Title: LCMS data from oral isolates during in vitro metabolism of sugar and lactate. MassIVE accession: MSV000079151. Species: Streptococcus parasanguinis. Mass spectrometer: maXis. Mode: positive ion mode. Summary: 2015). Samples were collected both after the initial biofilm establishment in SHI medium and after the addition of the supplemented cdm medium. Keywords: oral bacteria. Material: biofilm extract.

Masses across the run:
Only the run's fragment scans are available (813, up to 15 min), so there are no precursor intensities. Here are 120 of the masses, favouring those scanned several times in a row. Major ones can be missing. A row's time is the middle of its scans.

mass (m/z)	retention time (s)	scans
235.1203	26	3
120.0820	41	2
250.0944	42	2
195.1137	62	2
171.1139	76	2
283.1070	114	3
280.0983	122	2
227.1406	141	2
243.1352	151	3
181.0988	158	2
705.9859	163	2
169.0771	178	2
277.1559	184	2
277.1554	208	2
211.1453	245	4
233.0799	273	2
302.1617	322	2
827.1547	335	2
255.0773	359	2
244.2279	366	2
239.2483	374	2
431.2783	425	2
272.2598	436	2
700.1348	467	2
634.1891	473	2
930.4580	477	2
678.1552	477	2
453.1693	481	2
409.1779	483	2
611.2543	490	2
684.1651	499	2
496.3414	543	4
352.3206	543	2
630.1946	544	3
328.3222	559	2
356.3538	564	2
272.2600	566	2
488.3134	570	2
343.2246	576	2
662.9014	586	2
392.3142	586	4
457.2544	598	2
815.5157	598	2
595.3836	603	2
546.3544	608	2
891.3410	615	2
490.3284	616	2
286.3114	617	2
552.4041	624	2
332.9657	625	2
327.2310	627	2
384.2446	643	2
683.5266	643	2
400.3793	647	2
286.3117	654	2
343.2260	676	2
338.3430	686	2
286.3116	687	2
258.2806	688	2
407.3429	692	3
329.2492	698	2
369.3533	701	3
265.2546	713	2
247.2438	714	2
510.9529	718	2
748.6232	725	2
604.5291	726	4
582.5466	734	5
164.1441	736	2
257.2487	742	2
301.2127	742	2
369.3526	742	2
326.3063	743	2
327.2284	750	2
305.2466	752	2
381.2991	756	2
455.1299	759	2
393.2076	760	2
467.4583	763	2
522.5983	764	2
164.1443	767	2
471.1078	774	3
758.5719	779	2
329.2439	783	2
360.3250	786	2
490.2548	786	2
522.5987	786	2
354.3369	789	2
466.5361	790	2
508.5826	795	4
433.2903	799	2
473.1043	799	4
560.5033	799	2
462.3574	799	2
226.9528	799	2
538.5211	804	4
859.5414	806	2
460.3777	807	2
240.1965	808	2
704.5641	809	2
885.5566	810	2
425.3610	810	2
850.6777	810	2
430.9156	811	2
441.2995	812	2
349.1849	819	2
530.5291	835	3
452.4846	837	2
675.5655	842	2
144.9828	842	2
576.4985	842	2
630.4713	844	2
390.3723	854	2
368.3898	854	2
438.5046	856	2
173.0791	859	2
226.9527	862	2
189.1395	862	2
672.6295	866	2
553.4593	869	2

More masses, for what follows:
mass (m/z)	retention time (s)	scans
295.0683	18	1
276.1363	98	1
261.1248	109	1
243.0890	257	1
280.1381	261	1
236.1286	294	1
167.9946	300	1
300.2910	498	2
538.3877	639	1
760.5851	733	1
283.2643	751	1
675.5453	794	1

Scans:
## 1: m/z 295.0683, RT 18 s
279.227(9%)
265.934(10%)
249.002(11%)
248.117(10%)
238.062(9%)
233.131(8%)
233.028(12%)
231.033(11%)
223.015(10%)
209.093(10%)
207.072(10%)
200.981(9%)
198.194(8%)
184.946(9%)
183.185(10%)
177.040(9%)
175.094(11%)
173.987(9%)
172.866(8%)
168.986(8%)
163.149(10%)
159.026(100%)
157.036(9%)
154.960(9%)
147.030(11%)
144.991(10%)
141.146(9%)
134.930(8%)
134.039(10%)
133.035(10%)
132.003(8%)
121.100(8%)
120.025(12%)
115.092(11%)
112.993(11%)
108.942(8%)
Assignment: Tentatively Hypoxanthine, Oc1ncnc2nc[nH]c12 (C5H4N4O, [2M+Na]+). Another ion of the same compound would help confirm this.
Peak formulas, by exact mass: 159.026 = C5H4N4NaO+; 177.040 = C7H5N4O2+

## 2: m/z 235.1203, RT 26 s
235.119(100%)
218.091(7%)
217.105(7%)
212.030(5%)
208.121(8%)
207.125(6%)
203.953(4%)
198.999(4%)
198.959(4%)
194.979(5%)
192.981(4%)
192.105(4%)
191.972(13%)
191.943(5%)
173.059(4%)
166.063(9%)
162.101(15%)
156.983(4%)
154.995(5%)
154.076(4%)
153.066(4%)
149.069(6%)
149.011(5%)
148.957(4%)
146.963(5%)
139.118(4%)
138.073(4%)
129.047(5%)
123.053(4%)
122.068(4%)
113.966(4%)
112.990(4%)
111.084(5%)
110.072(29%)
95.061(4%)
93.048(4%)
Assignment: Tentatively Cyclo(his-pro), O=C1C(Cc2cnc[nH]2)N=C(O)C2CCCN12 (C11H14N4O2, [M+H]+).

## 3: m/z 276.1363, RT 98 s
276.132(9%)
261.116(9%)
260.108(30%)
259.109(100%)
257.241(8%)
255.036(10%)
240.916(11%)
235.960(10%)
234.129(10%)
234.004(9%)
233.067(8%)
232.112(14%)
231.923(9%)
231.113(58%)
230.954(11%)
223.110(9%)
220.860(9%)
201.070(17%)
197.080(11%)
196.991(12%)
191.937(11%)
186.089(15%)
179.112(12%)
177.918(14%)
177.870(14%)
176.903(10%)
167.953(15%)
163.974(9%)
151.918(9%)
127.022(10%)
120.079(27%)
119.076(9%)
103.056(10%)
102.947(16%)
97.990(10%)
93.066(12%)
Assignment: Tentatively Cyclo(S-Phe-S-Gln), NC(=O)CCC1NC(=O)C(Cc2ccccc2)NC1=O or a related isomer (C14H17N3O3, [M+H]+). Class: Carboxylic acids and derivatives. A better scan would help confirm this.
Peak formulas, by exact mass: 93.066 = C2H9N2O2+; 120.079 = C8H10N+; 186.089 = C12H12NO+ (loss of C2H6N2O2); 231.113 = C13H15N2O2+ (loss of CH3NO); 259.109 = C14H15N2O3+ (loss of NH3); 276.132 = C14H18N3O3+ precursor

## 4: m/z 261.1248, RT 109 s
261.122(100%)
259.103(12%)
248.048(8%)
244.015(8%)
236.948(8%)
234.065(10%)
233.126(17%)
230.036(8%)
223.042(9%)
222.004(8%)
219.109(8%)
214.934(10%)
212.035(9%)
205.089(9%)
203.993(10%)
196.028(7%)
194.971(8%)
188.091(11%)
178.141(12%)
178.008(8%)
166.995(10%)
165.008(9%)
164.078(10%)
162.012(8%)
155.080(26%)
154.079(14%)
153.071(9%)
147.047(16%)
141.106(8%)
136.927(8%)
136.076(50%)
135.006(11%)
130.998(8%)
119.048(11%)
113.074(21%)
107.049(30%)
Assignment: Tentatively cyclo(tyrosyl-prolyl), O=C1NC(Cc2ccc(O)cc2)C(=O)N2CCCC12 or a related isomer (C14H16N2O3, [M+H]+).

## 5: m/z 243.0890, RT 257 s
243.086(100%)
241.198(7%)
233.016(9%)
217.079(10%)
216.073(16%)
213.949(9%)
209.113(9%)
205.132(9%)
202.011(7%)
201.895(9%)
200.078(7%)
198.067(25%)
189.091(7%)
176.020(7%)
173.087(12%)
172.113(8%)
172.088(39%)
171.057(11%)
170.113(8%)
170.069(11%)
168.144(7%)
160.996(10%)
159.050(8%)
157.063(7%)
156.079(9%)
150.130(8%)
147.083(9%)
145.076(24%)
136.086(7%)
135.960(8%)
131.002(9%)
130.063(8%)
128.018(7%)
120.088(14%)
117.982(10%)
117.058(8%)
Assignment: Tentatively lumichrome, Cc1cc2nc3[nH]c(=O)[nH]c(=O)c3nc2cc1C (C12H10N4O2, [M+H]+).

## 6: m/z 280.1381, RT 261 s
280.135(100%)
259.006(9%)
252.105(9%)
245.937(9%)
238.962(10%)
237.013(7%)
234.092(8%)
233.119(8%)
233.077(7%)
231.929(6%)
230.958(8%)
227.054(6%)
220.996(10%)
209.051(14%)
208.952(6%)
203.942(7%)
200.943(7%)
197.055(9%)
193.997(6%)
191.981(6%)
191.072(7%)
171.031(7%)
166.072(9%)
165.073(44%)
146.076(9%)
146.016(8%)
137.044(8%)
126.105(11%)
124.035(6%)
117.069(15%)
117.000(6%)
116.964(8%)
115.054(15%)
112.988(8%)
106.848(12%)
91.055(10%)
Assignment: [M+H]+ of C15H21NO2S, probably 2-Methyl-4'-(methylthio)-2-morpholinopropiophenone, CSc1ccc(C(=O)C(C)(C)N2CCOCC2)cc1.

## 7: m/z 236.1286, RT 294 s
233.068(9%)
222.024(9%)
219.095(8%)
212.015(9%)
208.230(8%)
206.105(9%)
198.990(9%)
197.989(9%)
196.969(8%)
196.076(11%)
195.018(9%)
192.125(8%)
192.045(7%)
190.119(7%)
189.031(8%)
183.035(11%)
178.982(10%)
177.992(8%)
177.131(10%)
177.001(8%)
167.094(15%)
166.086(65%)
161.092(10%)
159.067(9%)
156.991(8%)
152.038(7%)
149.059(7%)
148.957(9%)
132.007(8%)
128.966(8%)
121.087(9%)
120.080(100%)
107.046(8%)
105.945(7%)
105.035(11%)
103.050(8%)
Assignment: Tentatively Phe-C4:0, CCCC(=O)NC(Cc1ccccc1)C(=O)O or a related isomer (C13H17NO3, [M+H]+).
Peak formulas, by exact mass: 120.080 = C8H10N+; 121.087 = C5H13O3+; 149.059 = C9H9O2+ (loss of C4H9NO); 166.086 = C9H12NO2+ (loss of C4H6O)
Possible structures for C13H17NO3 [M+H]+ (probability): 0.43 Phe-C4:0, CCCC(=O)NC(Cc1ccccc1)C(=O)O; 0.06 2-(2-methylpropanoylamino)-3-phenylpropanoic acid, CC(C)C(=O)NC(Cc1ccccc1)C(=O)O; 0.51 none of these

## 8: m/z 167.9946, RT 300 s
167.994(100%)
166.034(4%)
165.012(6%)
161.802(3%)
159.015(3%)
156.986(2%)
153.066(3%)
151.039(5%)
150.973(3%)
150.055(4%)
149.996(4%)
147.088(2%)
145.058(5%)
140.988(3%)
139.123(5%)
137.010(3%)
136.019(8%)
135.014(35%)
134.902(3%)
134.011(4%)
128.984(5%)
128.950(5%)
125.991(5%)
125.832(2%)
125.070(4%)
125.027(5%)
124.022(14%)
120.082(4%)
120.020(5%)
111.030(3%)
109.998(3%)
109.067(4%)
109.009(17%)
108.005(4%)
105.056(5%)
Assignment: Tentatively 2-Mercaptobenzothiazole, Sc1nc2ccccc2s1 (C7H5NS2, [M+H]+).

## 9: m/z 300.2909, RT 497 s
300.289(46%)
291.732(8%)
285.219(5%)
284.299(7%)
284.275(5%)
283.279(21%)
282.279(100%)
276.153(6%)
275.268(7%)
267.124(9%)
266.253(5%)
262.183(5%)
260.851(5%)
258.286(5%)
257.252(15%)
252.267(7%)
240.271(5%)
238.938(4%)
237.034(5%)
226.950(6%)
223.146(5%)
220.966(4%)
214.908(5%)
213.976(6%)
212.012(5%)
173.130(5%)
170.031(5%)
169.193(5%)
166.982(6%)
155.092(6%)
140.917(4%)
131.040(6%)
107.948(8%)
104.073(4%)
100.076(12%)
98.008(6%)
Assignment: Tentatively the lipid SPB 18:1;O2 (C18H37NO2, [M+H]+).
Peak formulas, by exact mass: 100.076 = C5H10NO+; 169.193 = C12H25+; 252.267 = C17H34N+ (loss of CH4O2); 282.279 = C18H36NO+ (loss of H2O); 300.289 = C18H38NO2+ precursor

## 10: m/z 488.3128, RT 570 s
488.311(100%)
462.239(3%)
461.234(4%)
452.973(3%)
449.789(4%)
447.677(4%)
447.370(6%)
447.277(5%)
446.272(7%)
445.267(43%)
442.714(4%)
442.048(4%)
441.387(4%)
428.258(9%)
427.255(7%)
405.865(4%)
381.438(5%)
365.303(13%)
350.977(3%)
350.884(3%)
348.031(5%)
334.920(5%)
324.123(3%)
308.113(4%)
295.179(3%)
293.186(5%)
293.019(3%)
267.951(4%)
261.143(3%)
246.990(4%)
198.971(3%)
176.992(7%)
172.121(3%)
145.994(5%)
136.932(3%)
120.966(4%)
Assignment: Tentatively the lipid LPE O-18:1 (C23H48NO6P, [M+Na]+).
Peak formulas, by exact mass: 120.966 = C2H2O4P+; 176.992 = C3H7NaO5P+; 293.186 = C14H30O4P+; 365.303 = C21H42NaO3+; 427.255 = C21H41NaO5P+ (loss of C2H7NO); 445.267 = C21H43NaO6P+ (loss of C2H5N); 488.311 = C23H48NNaO6P+ precursor

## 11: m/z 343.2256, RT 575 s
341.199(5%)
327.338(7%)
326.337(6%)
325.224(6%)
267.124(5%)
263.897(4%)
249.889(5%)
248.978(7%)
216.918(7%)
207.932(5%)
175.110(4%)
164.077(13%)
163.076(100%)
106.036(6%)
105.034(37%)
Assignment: Tentatively Grindelic acid, CC1=CCC2C(C)(C)CCCC2(C)C12CCC(C)(CC(=O)O)O2 (C20H32O3, [M+Na]+). A better scan would help confirm this.
Peak formulas, by exact mass: 105.034 = C7H5O+; 163.076 = C10H11O2+
Possible structures for C20H32O3 [M+Na]+ (probability): 0.56 Grindelic acid, CC1=CCC2C(C)(C)CCCC2(C)C12CCC(C)(CC(=O)O)O2; 0.44 none of these

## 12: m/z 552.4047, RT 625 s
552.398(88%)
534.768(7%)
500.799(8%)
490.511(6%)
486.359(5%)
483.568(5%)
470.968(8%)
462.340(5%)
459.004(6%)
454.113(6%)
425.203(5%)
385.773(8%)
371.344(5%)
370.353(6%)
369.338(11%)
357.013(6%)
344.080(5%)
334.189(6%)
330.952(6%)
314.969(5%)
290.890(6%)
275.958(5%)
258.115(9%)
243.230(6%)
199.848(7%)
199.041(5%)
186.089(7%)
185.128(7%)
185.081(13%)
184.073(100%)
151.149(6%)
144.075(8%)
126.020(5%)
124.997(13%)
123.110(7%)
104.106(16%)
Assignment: [M+H]+ of LPC 20:0, C28H58NO7P (rule-based lipid annotation). The spectrum gives chain length, not branching or attachment site.
Peak formulas, by exact mass: 104.106 = C5H14NO+; 126.020 = C5H4NO3+; 151.149 = C11H19+; 184.073 = C5H15NO4P+; 185.081 = C9H13O4+; 243.230 = C15H31O2+; 369.338 = C23H45O3+; 486.359 = C23H53NO7P+ (loss of C5H6); 552.398 = C28H59NO7P+ precursor

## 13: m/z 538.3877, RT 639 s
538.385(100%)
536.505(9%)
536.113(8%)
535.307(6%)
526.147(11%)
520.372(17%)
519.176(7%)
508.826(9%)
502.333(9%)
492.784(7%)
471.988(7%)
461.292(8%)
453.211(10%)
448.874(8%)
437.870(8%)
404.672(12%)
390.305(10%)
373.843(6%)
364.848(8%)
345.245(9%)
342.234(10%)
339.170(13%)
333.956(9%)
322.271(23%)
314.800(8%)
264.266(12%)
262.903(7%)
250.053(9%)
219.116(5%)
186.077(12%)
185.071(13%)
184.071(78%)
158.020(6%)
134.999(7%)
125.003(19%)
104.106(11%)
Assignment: LPC 19:0, C27H56NO7P, [M+H]+; lysophosphatidylcholine by its class-specific fragments.
Peak formulas, by exact mass: 104.106 = C5H14NO+; 158.020 = C2H9NO5P+; 184.071 = C5H15NO4P+; 264.266 = C18H34N+; 520.372 = C27H55NO6P+ (loss of H2O); 538.385 = C27H57NO7P+ precursor

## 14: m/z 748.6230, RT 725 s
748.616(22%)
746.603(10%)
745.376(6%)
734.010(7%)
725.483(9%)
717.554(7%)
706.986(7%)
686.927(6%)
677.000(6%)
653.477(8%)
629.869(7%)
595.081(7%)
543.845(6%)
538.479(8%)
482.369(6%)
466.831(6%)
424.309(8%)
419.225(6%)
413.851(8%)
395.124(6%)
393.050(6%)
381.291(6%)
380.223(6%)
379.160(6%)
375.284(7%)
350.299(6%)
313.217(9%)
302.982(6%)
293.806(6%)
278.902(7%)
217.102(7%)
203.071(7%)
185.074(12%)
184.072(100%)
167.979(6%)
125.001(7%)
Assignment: Lipid: PC O-34:0 (C42H86NO7P, [M+H]+). Sum composition; the individual chains are not resolved.
Peak formulas, by exact mass: 184.072 = C5H15NO4P+; 203.071 = C12H11O3+; 538.479 = C33H64NO4+; 748.616 = C42H87NO7P+ precursor

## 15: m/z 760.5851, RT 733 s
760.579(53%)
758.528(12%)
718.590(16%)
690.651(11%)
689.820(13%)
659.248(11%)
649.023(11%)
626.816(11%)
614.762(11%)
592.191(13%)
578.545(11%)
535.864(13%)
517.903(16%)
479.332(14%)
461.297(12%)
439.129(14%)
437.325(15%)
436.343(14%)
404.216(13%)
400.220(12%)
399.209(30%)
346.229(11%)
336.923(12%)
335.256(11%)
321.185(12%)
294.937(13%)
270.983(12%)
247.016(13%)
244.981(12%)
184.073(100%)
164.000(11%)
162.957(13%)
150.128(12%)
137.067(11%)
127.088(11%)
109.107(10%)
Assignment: Lipid: PC 34:1 (C42H82NO8P, [M+H]+).
Peak formulas, by exact mass: 150.128 = C10H16N+; 184.073 = C5H15NO4P+; 335.256 = C21H35O3+; 436.343 = C26H46NO4+; 437.325 = C26H45O5+; 760.579 = C42H83NO8P+ precursor

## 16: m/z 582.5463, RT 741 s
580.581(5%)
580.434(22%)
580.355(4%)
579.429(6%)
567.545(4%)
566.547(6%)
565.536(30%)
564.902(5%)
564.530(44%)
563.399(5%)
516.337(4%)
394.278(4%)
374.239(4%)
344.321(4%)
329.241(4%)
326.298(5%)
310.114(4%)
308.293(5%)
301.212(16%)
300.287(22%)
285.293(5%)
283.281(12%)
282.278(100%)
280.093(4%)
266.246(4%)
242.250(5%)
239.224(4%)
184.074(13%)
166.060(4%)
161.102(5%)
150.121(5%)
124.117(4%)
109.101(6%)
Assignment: C36H72NO4+; most likely C36H71NO4 as [M+H]+. No structure assigned.
Peak formulas, by exact mass: 109.101 = C8H13+; 242.250 = C15H32NO+; 266.246 = C17H32NO+; 282.278 = C18H36NO+; 300.287 = C18H38NO2+; 308.293 = C20H38NO+; 564.530 = C36H70NO3+ (loss of H2O)

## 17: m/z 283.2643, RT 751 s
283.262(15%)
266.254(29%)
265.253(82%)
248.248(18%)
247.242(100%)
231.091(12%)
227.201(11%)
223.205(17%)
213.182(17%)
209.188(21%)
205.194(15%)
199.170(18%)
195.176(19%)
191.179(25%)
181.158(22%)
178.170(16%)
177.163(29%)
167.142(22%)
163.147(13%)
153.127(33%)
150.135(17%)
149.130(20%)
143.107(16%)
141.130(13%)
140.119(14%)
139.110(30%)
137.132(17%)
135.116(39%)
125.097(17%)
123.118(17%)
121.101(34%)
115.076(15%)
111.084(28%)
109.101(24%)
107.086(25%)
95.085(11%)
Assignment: C18H34O2, [M+H]+: FA 18:1 or an isomer (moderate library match). The chain is known only by its carbons and double bonds.
Peak formulas, by exact mass: 95.085 = C7H11+; 107.086 = C8H11+; 109.101 = C8H13+; 115.076 = C6H11O2+; 121.101 = C9H13+; 123.118 = C9H15+; 125.097 = C8H13O+; 135.116 = C10H15+; 137.132 = C10H17+; 139.110 = C9H15O+; 143.107 = C8H15O2+; 149.130 = C11H17+; 153.127 = C10H17O+; 167.142 = C11H19O+; 181.158 = C12H21O+; 195.176 = C13H23O+ (loss of C5H12O); 199.170 = C12H23O2+ (loss of C6H12); 205.194 = C15H25+; 209.188 = C14H25O+ (loss of C4H10O); 223.205 = C15H27O+ (loss of C3H8O); 247.242 = C18H31+ (loss of 2 H2O); 265.253 = C18H33O+ (loss of H2O); 283.262 = C18H35O2+ precursor

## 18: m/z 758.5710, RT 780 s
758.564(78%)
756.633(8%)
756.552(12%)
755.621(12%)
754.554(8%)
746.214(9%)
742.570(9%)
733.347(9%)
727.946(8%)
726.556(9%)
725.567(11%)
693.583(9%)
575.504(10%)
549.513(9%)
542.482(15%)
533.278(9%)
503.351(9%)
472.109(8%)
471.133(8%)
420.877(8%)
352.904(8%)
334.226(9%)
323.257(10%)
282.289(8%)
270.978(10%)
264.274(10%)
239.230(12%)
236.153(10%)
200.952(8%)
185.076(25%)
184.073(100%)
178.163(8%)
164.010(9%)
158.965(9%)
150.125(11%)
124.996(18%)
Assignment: Fragments are those of a phosphatidylcholine. Mass fits PC 34:2, C42H80NO8P, as [M+H]+.
Peak formulas, by exact mass: 164.010 = C4H7NO4P+; 184.073 = C5H15NO4P+; 323.257 = C20H35O3+; 503.351 = C27H52O6P+; 575.504 = C37H67O4+; 758.564 = C42H81NO8P+ precursor

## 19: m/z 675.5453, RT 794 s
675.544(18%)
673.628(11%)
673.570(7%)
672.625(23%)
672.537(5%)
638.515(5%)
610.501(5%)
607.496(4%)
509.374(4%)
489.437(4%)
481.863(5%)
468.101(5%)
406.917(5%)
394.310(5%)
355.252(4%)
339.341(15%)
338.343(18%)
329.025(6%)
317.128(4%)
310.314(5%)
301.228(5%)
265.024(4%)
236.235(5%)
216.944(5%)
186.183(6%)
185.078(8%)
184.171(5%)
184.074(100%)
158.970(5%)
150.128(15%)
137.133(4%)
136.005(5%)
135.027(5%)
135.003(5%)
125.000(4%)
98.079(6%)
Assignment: sphingomyelin; SM 32:1;O2; C37H75N2O6P; [M+H]+.
Peak formulas, by exact mass: 125.000 = C2H6O4P+; 137.133 = C10H17+; 150.128 = C10H16N+; 184.171 = C11H22NO+; 186.183 = C11H24NO+; 236.235 = C16H30N+; 338.343 = C22H44NO+; 394.310 = C20H45NO4P+; 509.374 = C25H54N2O6P+; 607.496 = C36H68N2O3P+; 675.544 = C37H76N2O6P+ precursor

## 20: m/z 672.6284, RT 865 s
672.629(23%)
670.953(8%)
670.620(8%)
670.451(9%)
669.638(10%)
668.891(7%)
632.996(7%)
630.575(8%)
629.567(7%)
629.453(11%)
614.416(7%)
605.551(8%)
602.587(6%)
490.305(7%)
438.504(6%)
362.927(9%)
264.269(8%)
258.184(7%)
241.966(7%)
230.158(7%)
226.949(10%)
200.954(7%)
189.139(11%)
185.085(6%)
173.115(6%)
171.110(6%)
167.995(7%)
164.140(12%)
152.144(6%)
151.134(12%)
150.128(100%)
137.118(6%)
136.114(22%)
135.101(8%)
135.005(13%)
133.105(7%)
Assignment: Tentatively the lipid Cer 42:1;O2 (C42H83NO3, [M+Na]+). Another ion of the same compound would help confirm this.
Peak formulas, by exact mass: 135.101 = C6H15O3+; 136.114 = C9H14N+; 150.128 = C10H16N+; 152.144 = C10H18N+; 164.140 = C9H19NNa+; 173.115 = C9H17O3+; 438.504 = C30H64N+; 630.575 = C39H77NNaO3+ (loss of C3H6); 672.629 = C42H83NNaO3+ precursor

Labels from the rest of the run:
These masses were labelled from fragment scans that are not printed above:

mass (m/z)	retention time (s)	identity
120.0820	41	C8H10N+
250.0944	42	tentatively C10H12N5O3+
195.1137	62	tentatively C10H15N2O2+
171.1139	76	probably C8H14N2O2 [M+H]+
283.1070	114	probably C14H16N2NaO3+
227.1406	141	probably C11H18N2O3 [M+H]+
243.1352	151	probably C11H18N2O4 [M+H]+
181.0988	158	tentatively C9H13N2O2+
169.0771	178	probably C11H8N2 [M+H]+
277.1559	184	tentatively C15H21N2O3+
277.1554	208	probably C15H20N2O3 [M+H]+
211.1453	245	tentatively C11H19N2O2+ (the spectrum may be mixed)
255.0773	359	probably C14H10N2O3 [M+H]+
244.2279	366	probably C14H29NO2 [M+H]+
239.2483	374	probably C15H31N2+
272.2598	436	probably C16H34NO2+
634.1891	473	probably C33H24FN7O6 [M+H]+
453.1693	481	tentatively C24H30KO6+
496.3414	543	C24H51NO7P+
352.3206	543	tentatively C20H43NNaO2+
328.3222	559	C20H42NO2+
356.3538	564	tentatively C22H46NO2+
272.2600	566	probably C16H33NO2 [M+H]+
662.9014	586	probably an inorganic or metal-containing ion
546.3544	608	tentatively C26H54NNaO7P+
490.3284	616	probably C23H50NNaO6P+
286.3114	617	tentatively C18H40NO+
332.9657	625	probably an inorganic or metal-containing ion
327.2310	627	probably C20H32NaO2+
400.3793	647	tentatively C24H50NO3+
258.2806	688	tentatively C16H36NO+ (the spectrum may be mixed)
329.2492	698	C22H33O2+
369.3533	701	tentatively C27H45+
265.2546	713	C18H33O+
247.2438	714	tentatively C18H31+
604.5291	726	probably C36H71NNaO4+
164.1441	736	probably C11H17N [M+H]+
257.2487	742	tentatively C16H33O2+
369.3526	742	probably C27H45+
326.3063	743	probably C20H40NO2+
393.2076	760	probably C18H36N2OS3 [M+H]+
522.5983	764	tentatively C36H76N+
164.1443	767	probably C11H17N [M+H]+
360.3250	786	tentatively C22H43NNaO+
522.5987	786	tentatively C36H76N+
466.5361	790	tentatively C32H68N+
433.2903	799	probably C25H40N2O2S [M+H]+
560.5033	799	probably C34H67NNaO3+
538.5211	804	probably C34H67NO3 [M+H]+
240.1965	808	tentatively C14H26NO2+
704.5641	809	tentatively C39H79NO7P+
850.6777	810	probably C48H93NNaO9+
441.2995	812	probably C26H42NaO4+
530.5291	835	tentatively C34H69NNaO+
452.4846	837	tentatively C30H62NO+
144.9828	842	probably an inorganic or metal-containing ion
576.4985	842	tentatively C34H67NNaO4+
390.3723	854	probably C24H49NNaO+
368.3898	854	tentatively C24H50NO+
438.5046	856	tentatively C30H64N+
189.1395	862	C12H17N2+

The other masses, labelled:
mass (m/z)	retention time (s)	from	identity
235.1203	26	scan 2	tentatively Cyclo(his-pro), C11H14N4O2 [M+H]+
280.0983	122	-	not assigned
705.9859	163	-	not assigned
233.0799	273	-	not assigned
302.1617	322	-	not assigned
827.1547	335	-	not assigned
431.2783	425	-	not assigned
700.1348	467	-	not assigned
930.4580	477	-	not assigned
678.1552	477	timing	probably [M+2Na-H]+ of the molecule that gives 634.1891 (C33H24FN7O6)
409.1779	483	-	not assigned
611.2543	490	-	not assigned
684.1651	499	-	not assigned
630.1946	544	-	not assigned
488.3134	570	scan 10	tentatively LPE O-18:1, C23H48NO6P [M+Na]+
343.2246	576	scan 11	tentatively Grindelic acid, C20H32O3 [M+Na]+
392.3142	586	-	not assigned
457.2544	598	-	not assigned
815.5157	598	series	probably an ethoxylated polymer, in a series with steps of C2H4O
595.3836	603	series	probably an ethoxylated polymer, in a series with steps of C2H4O
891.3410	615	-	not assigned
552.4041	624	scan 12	LPC 20:0, C28H58NO7P [M+H]+
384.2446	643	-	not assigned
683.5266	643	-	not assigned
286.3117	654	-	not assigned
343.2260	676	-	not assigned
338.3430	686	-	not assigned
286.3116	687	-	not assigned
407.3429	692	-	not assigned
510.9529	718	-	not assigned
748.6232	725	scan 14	PC O-34:0, C42H86NO7P [M+H]+
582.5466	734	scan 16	probably C36H71NO4 [M+H]+
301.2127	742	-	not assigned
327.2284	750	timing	probably [M+2Na-H]+ of the molecule that gives 283.2643 (tentatively FA 18:1 or an isomer)
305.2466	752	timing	probably [M+Na]+ of the molecule that gives 283.2643 (tentatively FA 18:1 or an isomer)
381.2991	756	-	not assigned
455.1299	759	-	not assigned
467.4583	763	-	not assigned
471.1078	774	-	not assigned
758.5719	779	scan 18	PC 34:2, C42H80NO8P [M+H]+
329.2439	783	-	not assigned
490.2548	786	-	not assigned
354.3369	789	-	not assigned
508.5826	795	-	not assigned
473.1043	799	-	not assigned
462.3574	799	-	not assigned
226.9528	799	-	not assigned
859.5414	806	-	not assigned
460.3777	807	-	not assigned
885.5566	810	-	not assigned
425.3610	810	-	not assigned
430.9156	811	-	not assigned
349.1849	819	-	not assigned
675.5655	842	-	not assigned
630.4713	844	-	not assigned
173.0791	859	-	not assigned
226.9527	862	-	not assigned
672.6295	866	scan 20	tentatively Cer 42:1;O2, C42H83NO3 [M+Na]+
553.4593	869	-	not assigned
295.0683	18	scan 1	tentatively Hypoxanthine, C5H4N4O [2M+Na]+
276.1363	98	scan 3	tentatively Cyclo(S-Phe-S-Gln) or an isomer, C14H17N3O3 [M+H]+
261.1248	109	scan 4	tentatively cyclo(tyrosyl-prolyl) or an isomer, C14H16N2O3 [M+H]+
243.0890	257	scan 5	tentatively lumichrome, C12H10N4O2 [M+H]+
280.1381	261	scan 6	likely 2-Methyl-4'-(methylthio)-2-morpholinopropiophenone, C15H21NO2S [M+H]+, usually a lab contaminant
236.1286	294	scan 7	tentatively Phe-C4:0 or an isomer, C13H17NO3 [M+H]+
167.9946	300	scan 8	tentatively 2-Mercaptobenzothiazole, C7H5NS2 [M+H]+, usually a lab contaminant
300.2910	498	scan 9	tentatively SPB 18:1;O2, C18H37NO2 [M+H]+
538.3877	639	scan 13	LPC 19:0, C27H56NO7P [M+H]+
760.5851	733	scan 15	PC 34:1, C42H82NO8P [M+H]+
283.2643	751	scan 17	tentatively FA 18:1 or an isomer, C18H34O2 [M+H]+
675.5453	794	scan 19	SM 32:1;O2, C37H75N2O6P [M+H]+

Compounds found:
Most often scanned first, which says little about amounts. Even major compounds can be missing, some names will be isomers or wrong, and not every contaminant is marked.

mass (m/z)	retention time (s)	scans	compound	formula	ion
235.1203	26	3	tentatively Cyclo(his-pro)	C11H14N4O2	[M+H]+
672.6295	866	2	tentatively Cer 42:1;O2	C42H83NO3	[M+Na]+
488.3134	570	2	tentatively LPE O-18:1	C23H48NO6P	[M+Na]+
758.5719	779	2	PC 34:2	C42H80NO8P	[M+H]+
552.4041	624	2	LPC 20:0	C28H58NO7P	[M+H]+
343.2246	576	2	tentatively Grindelic acid	C20H32O3	[M+Na]+
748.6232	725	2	PC O-34:0	C42H86NO7P	[M+H]+
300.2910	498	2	tentatively SPB 18:1;O2	C18H37NO2	[M+H]+
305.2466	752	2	tentatively FA 18:1 or an isomer	C18H34O2	probably [M+Na]+
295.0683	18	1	tentatively Hypoxanthine	C5H4N4O	[2M+Na]+
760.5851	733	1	PC 34:1	C42H82NO8P	[M+H]+
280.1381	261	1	likely 2-Methyl-4'-(methylthio)-2-morpholinopropiophenone, usually a lab contaminant	C15H21NO2S	[M+H]+
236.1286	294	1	tentatively Phe-C4:0 or an isomer	C13H17NO3	[M+H]+
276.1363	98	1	tentatively Cyclo(S-Phe-S-Gln) or an isomer	C14H17N3O3	[M+H]+
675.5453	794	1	SM 32:1;O2	C37H75N2O6P	[M+H]+
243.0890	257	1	tentatively lumichrome	C12H10N4O2	[M+H]+
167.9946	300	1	tentatively 2-Mercaptobenzothiazole, usually a lab contaminant	C7H5NS2	[M+H]+
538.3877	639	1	LPC 19:0	C27H56NO7P	[M+H]+
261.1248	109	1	tentatively cyclo(tyrosyl-prolyl) or an isomer	C14H16N2O3	[M+H]+